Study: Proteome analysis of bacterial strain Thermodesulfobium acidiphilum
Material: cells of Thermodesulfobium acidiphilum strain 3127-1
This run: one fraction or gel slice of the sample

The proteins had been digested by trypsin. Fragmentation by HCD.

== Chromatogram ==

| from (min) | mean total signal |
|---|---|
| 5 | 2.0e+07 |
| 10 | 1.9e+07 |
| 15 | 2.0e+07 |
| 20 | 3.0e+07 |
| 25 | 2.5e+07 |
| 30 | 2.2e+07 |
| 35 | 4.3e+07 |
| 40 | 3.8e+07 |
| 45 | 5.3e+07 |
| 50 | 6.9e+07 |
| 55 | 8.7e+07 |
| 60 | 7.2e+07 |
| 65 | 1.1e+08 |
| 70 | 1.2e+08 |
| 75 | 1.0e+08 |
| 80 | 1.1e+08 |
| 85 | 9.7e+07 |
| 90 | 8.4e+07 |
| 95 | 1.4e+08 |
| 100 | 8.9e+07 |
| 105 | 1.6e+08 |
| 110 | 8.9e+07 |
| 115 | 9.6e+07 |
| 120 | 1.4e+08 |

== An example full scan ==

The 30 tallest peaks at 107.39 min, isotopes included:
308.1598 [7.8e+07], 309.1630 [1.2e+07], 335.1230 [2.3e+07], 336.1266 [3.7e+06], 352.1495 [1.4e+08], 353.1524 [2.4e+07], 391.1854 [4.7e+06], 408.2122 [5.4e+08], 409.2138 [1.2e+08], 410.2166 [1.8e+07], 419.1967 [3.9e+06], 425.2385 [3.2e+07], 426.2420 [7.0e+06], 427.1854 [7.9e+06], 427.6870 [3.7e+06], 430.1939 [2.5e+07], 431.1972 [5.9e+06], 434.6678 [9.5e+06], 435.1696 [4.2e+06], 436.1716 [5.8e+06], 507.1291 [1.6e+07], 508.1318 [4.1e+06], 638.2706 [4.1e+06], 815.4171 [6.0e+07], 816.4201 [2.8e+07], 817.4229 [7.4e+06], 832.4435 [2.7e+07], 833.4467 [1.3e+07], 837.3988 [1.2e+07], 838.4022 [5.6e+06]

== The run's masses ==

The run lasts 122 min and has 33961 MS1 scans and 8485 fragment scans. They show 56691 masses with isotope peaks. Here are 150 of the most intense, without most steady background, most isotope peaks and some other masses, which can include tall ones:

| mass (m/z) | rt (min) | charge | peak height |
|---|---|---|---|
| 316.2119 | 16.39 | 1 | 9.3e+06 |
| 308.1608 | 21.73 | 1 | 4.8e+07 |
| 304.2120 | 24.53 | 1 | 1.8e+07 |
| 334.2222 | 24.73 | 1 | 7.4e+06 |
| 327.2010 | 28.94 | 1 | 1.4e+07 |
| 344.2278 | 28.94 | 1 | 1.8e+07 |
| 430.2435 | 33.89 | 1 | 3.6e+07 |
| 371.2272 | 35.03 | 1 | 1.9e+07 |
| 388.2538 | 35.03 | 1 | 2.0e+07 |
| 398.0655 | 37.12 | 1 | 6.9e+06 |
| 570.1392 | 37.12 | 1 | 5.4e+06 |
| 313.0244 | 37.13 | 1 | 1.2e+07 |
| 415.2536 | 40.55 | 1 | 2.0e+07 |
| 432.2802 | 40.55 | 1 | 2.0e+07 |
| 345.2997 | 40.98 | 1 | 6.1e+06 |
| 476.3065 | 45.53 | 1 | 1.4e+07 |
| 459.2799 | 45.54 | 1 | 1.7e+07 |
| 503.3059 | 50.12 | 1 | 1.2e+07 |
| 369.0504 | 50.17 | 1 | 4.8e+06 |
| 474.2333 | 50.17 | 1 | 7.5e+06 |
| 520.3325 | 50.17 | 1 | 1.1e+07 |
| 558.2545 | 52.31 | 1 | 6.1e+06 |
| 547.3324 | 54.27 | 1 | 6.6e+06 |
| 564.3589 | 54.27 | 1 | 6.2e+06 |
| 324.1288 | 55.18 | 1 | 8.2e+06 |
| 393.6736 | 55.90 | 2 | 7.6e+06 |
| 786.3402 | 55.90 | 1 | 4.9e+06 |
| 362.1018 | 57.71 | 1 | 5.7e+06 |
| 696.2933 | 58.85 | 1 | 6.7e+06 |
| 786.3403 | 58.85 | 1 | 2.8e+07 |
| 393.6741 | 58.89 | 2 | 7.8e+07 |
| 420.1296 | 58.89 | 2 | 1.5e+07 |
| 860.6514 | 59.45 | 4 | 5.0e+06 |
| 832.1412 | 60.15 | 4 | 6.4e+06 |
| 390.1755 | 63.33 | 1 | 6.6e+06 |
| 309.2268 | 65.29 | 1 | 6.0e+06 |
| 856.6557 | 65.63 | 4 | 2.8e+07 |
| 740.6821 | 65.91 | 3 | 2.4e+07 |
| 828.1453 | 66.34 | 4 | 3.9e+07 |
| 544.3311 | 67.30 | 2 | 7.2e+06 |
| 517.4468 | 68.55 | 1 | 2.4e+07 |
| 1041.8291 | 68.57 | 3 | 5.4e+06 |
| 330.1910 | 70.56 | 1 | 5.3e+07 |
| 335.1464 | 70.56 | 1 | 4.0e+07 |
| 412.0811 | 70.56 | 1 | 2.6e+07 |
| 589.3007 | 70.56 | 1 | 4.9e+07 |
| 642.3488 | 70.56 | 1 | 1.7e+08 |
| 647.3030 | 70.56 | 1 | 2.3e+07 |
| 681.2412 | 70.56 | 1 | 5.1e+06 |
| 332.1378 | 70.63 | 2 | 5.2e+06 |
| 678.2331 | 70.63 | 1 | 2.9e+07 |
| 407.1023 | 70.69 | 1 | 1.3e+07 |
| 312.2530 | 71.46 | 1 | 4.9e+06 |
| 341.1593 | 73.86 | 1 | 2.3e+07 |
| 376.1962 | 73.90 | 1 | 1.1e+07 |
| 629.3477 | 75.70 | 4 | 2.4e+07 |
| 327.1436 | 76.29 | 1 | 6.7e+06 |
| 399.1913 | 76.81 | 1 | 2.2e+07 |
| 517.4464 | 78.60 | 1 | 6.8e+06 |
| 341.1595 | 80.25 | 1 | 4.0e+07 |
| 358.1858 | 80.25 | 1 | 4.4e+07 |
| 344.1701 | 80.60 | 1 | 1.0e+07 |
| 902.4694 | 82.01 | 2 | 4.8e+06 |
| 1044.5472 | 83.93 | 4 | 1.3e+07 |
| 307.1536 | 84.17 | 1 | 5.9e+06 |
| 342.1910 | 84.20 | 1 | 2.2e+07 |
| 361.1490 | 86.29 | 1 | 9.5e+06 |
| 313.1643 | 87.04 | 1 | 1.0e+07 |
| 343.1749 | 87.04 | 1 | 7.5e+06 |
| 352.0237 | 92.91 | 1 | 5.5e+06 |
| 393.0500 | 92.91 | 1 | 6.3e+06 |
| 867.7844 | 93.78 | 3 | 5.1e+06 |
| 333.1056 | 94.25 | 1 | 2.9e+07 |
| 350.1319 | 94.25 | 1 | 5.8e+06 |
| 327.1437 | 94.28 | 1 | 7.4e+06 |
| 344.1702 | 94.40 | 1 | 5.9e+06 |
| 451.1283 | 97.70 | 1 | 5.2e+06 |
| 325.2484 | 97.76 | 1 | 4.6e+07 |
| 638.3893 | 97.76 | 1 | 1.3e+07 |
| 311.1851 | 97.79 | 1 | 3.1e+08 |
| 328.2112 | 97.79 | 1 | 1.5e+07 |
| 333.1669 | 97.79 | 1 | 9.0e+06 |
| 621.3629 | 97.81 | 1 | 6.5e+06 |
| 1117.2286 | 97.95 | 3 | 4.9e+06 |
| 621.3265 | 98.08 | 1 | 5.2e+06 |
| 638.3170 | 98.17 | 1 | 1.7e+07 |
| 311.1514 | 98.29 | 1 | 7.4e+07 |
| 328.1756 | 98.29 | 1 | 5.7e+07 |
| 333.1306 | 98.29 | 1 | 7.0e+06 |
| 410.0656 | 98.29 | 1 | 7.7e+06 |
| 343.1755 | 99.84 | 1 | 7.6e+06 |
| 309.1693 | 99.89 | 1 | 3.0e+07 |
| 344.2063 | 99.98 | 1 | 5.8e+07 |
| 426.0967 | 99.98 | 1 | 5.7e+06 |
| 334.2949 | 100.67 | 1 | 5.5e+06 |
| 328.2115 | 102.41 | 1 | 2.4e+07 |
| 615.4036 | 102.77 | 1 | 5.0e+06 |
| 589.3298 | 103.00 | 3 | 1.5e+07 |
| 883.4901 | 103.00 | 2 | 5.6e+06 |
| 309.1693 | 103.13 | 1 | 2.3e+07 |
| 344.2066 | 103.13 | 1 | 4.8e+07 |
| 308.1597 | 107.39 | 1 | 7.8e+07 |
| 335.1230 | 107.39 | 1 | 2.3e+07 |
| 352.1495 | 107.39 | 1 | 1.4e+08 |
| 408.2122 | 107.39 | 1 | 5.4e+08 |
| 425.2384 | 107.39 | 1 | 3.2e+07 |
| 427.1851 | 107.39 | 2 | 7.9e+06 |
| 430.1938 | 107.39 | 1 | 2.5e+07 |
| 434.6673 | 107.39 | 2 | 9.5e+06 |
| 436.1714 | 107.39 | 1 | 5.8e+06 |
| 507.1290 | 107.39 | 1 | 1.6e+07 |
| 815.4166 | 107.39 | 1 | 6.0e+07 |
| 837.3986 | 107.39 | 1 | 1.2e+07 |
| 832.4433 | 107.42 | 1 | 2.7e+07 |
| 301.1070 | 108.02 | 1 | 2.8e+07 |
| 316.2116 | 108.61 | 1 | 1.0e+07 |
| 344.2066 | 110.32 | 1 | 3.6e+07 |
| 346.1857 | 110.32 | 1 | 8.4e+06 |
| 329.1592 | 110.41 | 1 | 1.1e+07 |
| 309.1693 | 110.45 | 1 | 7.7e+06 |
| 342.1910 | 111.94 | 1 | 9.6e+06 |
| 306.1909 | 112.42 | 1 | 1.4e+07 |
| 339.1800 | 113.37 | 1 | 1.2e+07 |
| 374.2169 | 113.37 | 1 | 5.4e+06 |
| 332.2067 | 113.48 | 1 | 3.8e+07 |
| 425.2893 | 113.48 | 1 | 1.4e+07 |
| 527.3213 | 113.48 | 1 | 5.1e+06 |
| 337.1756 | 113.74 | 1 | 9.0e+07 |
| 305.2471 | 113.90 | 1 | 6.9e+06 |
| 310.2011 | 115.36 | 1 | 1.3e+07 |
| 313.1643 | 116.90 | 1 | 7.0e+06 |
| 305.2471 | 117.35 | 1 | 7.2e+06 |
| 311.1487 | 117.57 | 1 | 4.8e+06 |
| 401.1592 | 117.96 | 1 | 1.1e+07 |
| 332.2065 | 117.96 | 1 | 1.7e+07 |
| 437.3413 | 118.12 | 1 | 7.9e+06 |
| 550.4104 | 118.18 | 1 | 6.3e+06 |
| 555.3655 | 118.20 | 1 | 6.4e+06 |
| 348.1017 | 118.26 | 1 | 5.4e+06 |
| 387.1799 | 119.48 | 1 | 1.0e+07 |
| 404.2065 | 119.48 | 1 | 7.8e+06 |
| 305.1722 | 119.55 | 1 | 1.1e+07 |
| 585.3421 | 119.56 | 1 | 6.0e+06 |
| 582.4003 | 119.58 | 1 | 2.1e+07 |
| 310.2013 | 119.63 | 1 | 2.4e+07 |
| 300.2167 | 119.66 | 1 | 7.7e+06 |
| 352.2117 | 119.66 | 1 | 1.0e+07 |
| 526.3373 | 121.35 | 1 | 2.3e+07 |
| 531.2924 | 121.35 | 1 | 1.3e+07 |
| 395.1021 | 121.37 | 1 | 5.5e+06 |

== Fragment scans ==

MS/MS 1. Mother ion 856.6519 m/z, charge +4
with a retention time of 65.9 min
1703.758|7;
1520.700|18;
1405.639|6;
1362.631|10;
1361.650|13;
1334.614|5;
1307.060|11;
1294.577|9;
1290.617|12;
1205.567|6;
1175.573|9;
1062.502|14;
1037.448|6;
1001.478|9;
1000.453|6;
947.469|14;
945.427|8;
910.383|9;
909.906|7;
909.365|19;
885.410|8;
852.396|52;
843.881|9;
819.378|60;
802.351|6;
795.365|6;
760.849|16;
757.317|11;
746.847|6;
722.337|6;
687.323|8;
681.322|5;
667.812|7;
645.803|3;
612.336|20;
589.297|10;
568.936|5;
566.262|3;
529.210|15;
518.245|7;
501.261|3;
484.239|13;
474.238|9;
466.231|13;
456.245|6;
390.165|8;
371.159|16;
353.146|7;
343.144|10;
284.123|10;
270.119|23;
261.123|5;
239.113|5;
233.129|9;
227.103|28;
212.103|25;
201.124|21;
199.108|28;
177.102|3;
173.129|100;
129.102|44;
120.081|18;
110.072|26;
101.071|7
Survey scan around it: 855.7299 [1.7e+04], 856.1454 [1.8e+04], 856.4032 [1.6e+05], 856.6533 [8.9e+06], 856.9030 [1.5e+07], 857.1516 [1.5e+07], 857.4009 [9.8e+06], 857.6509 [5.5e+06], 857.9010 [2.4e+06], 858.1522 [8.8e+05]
Putative peptide: TVPEGSIKPYEGFEADPNMADLDKPGFFTHN - 0.99
From: Dissimilatory adenylylsulfate reductase beta subunit (TDSAC_1571, A0A2R4W267)
Identified fragments: [(110.07, "imm(H)"), (120.08, "imm(F)"), (173.13, "a2"), (199.11, "int(PE-CO)"), (201.12, "b2"), (212.10, "int(PN)"), (227.10, "int(PE)"), (233.13, "int(PY-CO)"), (239.11, "int(TH)"), (261.12, "int(PY)"), (270.12, "y2"), (284.12, "int(PEG)"), (343.14, "int(PNM)"), (390.17, "int(PYE)"), (456.25, "a5"), (466.23, "b5-H2O"), (474.24, "y8²⁺"), (484.24, "b5"), (518.25, "y4"), (529.21, "int(PNMAD)"), (612.34, "int(PEGSIK)"), (645.80, "y11²⁺"), (681.32, "y12²⁺"), (687.32, "int(PGFFTH)"), (722.34, "y6"), (746.85, "y13²⁺"), (795.37, "y14-NH3²⁺"), (802.35, "y7-NH3"), (819.38, "y7"), (843.88, "y15-NH3²⁺"), (852.40, "y15²⁺"), (909.91, "y16²⁺"), (945.43, "y17²⁺"), (947.47, "y8"), (1062.50, "y9"), (1175.57, "y10"), (1290.62, "y11"), (1294.58, "b24-NH3²⁺"), (1361.65, "y12"), (1703.76, "y15")]

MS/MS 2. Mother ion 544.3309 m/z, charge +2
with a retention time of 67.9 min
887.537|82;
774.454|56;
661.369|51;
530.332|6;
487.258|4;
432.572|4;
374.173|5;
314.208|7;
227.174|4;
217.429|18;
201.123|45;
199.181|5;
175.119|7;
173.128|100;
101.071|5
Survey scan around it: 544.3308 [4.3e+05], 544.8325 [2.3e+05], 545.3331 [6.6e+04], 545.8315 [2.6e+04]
Putative peptide: TVILMELIR - 0.99
From: ATP synthase subunit beta (atpD, A0A2R4VZU0)
Identified fragments: [(173.13, "a2"), (175.12, "y1"), (199.18, "int(IL-CO)"), (201.12, "b2"), (227.17, "int(IL)"), (314.21, "b3"), (374.17, "int(LME)"), (487.26, "int(ILME)"), (530.33, "y4"), (661.37, "y5"), (774.45, "y6"), (887.54, "y7")]

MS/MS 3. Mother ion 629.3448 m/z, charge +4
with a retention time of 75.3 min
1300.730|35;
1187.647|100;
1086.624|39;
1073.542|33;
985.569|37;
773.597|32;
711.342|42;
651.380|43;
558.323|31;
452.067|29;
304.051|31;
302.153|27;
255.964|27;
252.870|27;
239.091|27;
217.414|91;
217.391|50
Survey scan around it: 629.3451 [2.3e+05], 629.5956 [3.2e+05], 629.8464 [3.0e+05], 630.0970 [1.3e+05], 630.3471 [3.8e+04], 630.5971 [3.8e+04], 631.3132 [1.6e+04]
Putative peptide: SAVQNAASIAGMILTTNTLVADKPK - 0.60
From: Chaperonin GroEL (groEL, A0A2R4VY94), if the peptide is right
Identified fragments: [(302.15, "int(GMI)"), (558.32, "y5"), (711.34, "b8-H2O"), (985.57, "y9"), (1086.62, "y10"), (1187.65, "y11"), (1300.73, "y12")]

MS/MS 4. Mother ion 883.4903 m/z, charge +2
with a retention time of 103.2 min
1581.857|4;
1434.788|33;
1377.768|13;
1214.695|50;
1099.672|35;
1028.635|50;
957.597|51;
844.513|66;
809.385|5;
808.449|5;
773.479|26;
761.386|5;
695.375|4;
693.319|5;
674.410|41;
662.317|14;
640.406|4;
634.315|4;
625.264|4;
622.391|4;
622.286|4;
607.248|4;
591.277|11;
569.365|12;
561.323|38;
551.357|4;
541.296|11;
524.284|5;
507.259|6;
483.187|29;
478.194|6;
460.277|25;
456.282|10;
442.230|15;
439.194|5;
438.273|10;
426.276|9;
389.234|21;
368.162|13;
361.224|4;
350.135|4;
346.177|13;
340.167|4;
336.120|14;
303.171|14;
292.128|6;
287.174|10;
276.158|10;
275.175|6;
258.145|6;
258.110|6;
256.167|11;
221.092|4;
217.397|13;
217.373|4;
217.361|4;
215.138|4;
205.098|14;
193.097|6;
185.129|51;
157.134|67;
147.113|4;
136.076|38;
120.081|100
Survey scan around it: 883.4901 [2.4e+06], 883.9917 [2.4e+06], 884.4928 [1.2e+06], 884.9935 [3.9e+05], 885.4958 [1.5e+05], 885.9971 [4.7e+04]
Putative peptide: ALFGYDAALAVITALEK - 0.99
From: Amino acid/amide ABC transporter substrate-binding protein, HAAT family (TDSAC_0233, A0A2R4VYK6)
Identified fragments: [(120.08, "imm(F)"), (136.08, "imm(Y)"), (147.11, "y1"), (157.13, "a2"), (185.13, "b2"), (193.10, "int(GY-CO)"), (205.10, "int(FG)"), (215.14, "int(IT)"), (221.09, "int(GY)"), (256.17, "int(AAL)"), (258.11, "int(DAA)"), (258.15, "y2-H2O"), (276.16, "y2"), (336.12, "int(GYD)"), (350.14, "int(YDA)"), (368.16, "int(FGY)"), (389.23, "y3"), (460.28, "y4"), (483.19, "int(FGYD)"), (561.32, "y5"), (674.41, "y6"), (773.48, "y7"), (809.39, "b8"), (844.51, "y8"), (957.60, "y9"), (1028.64, "y10"), (1099.67, "y11"), (1214.70, "y12"), (1434.79, "y14"), (1581.86, "y15")]

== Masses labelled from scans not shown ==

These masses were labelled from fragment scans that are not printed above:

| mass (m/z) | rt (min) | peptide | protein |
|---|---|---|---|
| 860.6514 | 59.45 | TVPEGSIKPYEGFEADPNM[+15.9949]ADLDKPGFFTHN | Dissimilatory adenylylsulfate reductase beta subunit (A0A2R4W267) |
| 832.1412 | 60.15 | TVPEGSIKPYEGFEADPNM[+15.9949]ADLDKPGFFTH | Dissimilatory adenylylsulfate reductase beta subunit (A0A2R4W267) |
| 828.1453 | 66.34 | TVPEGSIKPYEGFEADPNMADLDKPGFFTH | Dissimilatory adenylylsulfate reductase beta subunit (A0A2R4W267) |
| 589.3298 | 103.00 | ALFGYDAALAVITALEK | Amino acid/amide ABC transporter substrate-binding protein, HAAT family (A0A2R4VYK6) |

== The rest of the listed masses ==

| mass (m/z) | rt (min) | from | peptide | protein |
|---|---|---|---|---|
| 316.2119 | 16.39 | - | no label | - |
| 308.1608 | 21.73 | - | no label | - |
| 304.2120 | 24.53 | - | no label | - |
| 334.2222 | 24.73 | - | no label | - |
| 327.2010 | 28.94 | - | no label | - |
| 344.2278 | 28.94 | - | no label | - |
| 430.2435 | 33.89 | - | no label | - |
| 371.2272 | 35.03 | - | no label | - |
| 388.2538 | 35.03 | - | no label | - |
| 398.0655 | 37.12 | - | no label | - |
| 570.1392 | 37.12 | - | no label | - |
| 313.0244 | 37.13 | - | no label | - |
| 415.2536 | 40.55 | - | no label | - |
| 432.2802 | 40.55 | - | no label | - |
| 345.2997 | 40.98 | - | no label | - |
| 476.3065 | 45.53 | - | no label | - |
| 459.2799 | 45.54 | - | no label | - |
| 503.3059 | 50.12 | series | probably an ethoxylated polymer, in a series with steps of C2H4O | - |
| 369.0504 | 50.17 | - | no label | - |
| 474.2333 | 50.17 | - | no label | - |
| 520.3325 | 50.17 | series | probably an ethoxylated polymer, in a series with steps of C2H4O | - |
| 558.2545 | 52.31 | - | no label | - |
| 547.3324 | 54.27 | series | probably an ethoxylated polymer, in a series with steps of C2H4O | - |
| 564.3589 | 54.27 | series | probably an ethoxylated polymer, in a series with steps of C2H4O | - |
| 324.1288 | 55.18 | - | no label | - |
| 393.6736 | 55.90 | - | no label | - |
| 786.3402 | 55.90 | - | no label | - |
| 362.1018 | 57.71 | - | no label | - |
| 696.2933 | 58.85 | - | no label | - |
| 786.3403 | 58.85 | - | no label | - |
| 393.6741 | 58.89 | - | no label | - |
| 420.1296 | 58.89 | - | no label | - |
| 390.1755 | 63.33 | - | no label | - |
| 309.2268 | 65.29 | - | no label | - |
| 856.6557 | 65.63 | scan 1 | TVPEGSIKPYEGFEADPNMADLDKPGFFTHN | Dissimilatory adenylylsulfate reductase beta subunit (A0A2R4W267) |
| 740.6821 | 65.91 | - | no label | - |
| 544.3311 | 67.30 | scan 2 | TVILMELIR | atpD |
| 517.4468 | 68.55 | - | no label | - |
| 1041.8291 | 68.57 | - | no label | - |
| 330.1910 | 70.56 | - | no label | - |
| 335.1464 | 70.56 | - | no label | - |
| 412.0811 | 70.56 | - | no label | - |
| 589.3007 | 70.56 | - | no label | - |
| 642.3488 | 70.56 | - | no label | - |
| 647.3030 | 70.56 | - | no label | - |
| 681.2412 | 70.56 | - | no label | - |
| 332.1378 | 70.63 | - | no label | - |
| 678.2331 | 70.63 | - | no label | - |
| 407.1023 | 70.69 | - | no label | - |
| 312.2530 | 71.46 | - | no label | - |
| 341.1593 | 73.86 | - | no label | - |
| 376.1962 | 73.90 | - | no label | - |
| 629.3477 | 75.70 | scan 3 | SAVQNAASIAGMILTTNTLVADKPK (uncertain) | groEL, if the peptide is right |
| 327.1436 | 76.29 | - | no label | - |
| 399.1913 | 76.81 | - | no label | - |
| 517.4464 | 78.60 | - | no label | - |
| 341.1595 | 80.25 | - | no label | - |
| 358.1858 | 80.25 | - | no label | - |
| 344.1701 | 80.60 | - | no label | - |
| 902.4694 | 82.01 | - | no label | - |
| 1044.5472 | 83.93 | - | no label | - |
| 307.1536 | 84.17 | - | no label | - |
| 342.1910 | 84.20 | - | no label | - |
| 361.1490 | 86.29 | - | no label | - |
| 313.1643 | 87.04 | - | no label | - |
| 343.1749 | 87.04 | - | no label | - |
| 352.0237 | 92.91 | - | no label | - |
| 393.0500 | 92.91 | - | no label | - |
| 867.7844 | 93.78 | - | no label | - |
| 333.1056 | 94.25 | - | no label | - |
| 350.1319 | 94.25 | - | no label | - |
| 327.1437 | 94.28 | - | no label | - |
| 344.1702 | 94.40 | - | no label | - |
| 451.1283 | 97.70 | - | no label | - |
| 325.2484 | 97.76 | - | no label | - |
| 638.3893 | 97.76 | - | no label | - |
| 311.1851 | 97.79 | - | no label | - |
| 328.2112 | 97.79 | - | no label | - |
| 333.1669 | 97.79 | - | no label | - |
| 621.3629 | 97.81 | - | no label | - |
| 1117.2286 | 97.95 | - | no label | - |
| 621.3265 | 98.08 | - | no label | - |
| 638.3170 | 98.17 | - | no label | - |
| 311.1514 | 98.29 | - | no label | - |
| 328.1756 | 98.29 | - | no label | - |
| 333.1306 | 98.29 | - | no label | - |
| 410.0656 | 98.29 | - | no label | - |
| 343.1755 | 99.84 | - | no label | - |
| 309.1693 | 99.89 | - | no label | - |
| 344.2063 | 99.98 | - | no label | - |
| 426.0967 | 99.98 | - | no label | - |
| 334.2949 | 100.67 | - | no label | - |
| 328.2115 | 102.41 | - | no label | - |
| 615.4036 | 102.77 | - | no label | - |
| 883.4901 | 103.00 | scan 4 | ALFGYDAALAVITALEK | Amino acid/amide ABC transporter substrate-binding protein, HAAT family (A0A2R4VYK6) |
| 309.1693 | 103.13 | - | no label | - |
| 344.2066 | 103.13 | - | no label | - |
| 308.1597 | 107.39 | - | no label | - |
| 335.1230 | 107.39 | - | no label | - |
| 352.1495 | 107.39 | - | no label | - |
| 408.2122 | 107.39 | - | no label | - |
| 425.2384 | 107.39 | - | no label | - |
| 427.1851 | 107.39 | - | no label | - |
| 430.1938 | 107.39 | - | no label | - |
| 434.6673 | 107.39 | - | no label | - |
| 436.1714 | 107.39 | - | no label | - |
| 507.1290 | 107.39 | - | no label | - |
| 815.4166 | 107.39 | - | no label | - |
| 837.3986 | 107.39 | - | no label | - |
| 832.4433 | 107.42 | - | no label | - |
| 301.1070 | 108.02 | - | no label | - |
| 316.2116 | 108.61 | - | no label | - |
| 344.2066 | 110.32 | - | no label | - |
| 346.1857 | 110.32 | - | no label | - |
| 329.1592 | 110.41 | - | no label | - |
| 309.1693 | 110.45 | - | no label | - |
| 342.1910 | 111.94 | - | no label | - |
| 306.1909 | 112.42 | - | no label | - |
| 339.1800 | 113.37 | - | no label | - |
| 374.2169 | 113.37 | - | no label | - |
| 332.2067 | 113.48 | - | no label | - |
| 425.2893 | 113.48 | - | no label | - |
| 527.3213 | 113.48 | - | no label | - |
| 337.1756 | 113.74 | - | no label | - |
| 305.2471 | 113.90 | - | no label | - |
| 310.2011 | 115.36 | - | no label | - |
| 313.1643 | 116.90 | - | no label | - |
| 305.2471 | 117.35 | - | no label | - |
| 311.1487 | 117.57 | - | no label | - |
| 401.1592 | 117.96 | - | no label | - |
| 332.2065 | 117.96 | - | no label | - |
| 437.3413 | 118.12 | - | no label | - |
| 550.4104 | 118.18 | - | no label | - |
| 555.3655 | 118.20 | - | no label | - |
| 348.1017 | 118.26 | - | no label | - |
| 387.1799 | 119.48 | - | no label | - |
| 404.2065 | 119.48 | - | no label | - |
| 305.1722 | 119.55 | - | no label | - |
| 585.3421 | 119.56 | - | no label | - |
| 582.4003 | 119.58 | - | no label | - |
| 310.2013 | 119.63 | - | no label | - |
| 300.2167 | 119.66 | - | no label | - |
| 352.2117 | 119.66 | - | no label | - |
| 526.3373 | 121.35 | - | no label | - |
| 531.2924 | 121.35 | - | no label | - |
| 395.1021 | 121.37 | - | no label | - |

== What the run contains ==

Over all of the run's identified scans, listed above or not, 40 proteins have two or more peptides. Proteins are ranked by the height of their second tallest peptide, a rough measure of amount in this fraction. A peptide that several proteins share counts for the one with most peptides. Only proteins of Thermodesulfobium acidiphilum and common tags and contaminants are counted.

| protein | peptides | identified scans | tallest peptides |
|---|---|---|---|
| Chaperonin GroEL (groEL, A0A2R4VY94) | 15 | 125 | 7.8e+07 3.2e+07 3.1e+07 |
| Dissimilatory adenylylsulfate reductase beta subunit (TDSAC_1571, A0A2R4W267) | 4 | 29 | 3.9e+07 2.8e+07 1.2e+06 |
| ATP synthase subunit beta (atpD, A0A2R4VZU0) | 12 | 44 | 1.5e+07 7.3e+06 7.2e+06 |
| Amino acid/amide ABC transporter substrate-binding protein, HAAT family (TDSAC_0233, A0A2R4VYK6) | 4 | 5 | 1.5e+07 7.2e+06 1.9e+05 |
| Chaperone protein DnaK (dnaK, A0A2R4W0U4) | 7 | 13 | 5.6e+06 5.3e+06 3.4e+06 |
| inorganic diphosphatase (TDSAC_0456, A0A2R4VZ52) | 7 | 13 | 5.1e+07 4.6e+06 1.4e+06 |
| F420-non-reducing hydrogenase subunit G (TDSAC_1305, A0A2R4W1Q7) | 4 | 6 | 8.5e+06 3.8e+06 1.3e+06 |
| CoB--CoM heterodisulfide reductase subunit C (TDSAC_1308, A0A2R4W1J6) | 2 | 5 | 4.9e+06 3.5e+06 |
| Rubrerythrin (TDSAC_0428, A0A2R4VZC8) | 4 | 6 | 4.2e+06 2.6e+06 2.3e+06 |
| ATP synthase epsilon chain (atpC, A0A2R4VZG1) | 2 | 5 | 4.9e+06 2.0e+06 |
| Gas vesicle protein (TDSAC_0357, A0A2R4VZ42) | 2 | 5 | 5.8e+06 2.0e+06 |
| ATP-dependent Clp protease ATP-binding subunit ClpC (TDSAC_1076, A0A2R4W0X7) | 5 | 6 | 2.3e+06 1.8e+06 7.1e+05 |
| Ribulose 1,5-bisphosphate carboxylase large subunit (TDSAC_0401, A0A2R4VZ18) | 4 | 6 | 4.9e+06 1.8e+06 1.2e+06 |
| Trigger factor (TDSAC_1176, A0A2R4W138) | 4 | 5 | 1.6e+06 1.5e+06 4.9e+05 |
| Fructose/tagatose bisphosphate aldolase (TDSAC_1156, A0A2R4W118) | 4 | 4 | 4.3e+06 1.5e+06 6.1e+05 |
| Glutamine synthetase (TDSAC_1070, A0A2R4W0T3) | 3 | 3 | 2.9e+06 1.5e+06 7.0e+05 |
| Hydrogenase small subunit (TDSAC_0332, A0A2R4VYU0) | 2 | 2 | 3.1e+06 1.5e+06 |
| HSP20 family protein (TDSAC_0619, A0A2R4VZL1) | 3 | 6 | 3.0e+06 1.1e+06 1.0e+06 |
| Peroxiredoxin (TDSAC_0051, A0A2R4VY19) | 2 | 2 | 4.0e+06 1.1e+06 |
| Amino acid ABC transporter substrate-binding protein, PAAT family (TDSAC_1364, A0A2R4W1T6) | 5 | 7 | 1.3e+06 9.4e+05 8.6e+05 |
| Branched-chain amino acid transport system substrate-binding protein (TDSAC_0672, A0A2R4VZS5) | 2 | 3 | 2.7e+06 9.0e+05 |
| Pyruvate ferredoxin oxidoreductase, gamma subunit (TDSAC_0469, A0A2R4VZF4) | 2 | 3 | 2.0e+06 8.2e+05 |
| Dissimilatory sulfite reductase beta subunit (TDSAC_1342, A0A2R4W1W0) | 3 | 3 | 9.7e+05 6.9e+05 1.5e+05 |
| Elongation factor Tu (tuf, A0A2R4W103) | 4 | 13 | 4.1e+06 6.8e+05 2.2e+05 |
| Enolase (eno, A0A2R4W1L9) | 2 | 3 | 2.5e+06 5.9e+05 |
| Pyruvate, phosphate dikinase (TDSAC_1469, A0A2R4W1Y6) | 5 | 8 | 1.3e+06 5.7e+05 3.7e+05 |
| ATP synthase subunit alpha (atpA, A0A2R4VZU2) | 2 | 3 | 1.1e+07 5.0e+05 |
| Pyridoxine 5'-phosphate synthase (pdxJ, A0A2R4W149) | 2 | 2 | 6.5e+05 4.6e+05 |
| Adenylate kinase (adk, A0A2R4W2F9) | 4 | 5 | 7.2e+05 4.5e+05 9.7e+04 |
| Small ribosomal subunit protein bS6 (rpsF, A0A2R4VYV3) | 2 | 4 | 9.9e+05 4.3e+05 |
| Uncharacterized protein (TDSAC_1572, A0A2R4W2H8) | 5 | 7 | 3.9e+06 4.2e+05 2.7e+05 |
| Bacterial nucleoid protein Hbs (TDSAC_0116, A0A2R4VY77) | 2 | 3 | 1.9e+06 4.1e+05 |
| Dissimilatory adenylylsulfate reductase alpha subunit (TDSAC_1570, A0A2R4W2H7) | 4 | 7 | 1.8e+06 3.7e+05 2.7e+05 |
| F420-non-reducing hydrogenase subunit A (TDSAC_1304, A0A2R4W1I1) | 2 | 3 | 5.7e+05 3.7e+05 |
| TusA-related sulfurtransferase (TDSAC_0443, A0A2R4VZ55) | 2 | 2 | 3.4e+06 3.2e+05 |
| Putative adenylylsulfate reductase-associated electron transfer protein QmoA (TDSAC_1569, A0A2R4W2B2) | 2 | 2 | 2.0e+05 1.8e+05 |
| Flagellar motor switch protein FliN (TDSAC_1763, A0A2R4W2R1) | 2 | 2 | 1.5e+05 1.4e+05 |
| DNA-directed RNA polymerase subunit alpha (rpoA, A0A2R4VZN5) | 2 | 2 | 1.6e+05 1.3e+05 |
| Glyceraldehyde-3-phosphate dehydrogenase (TDSAC_0405, A0A2R4VZ04) | 2 | 3 | 5.7e+05 8.3e+04 |
| Putative adenylylsulfate reductase-associated electron transfer protein QmoB (TDSAC_1568, A0A2R4W2C7) | 2 | 2 | 1.1e+06 7.6e+04 |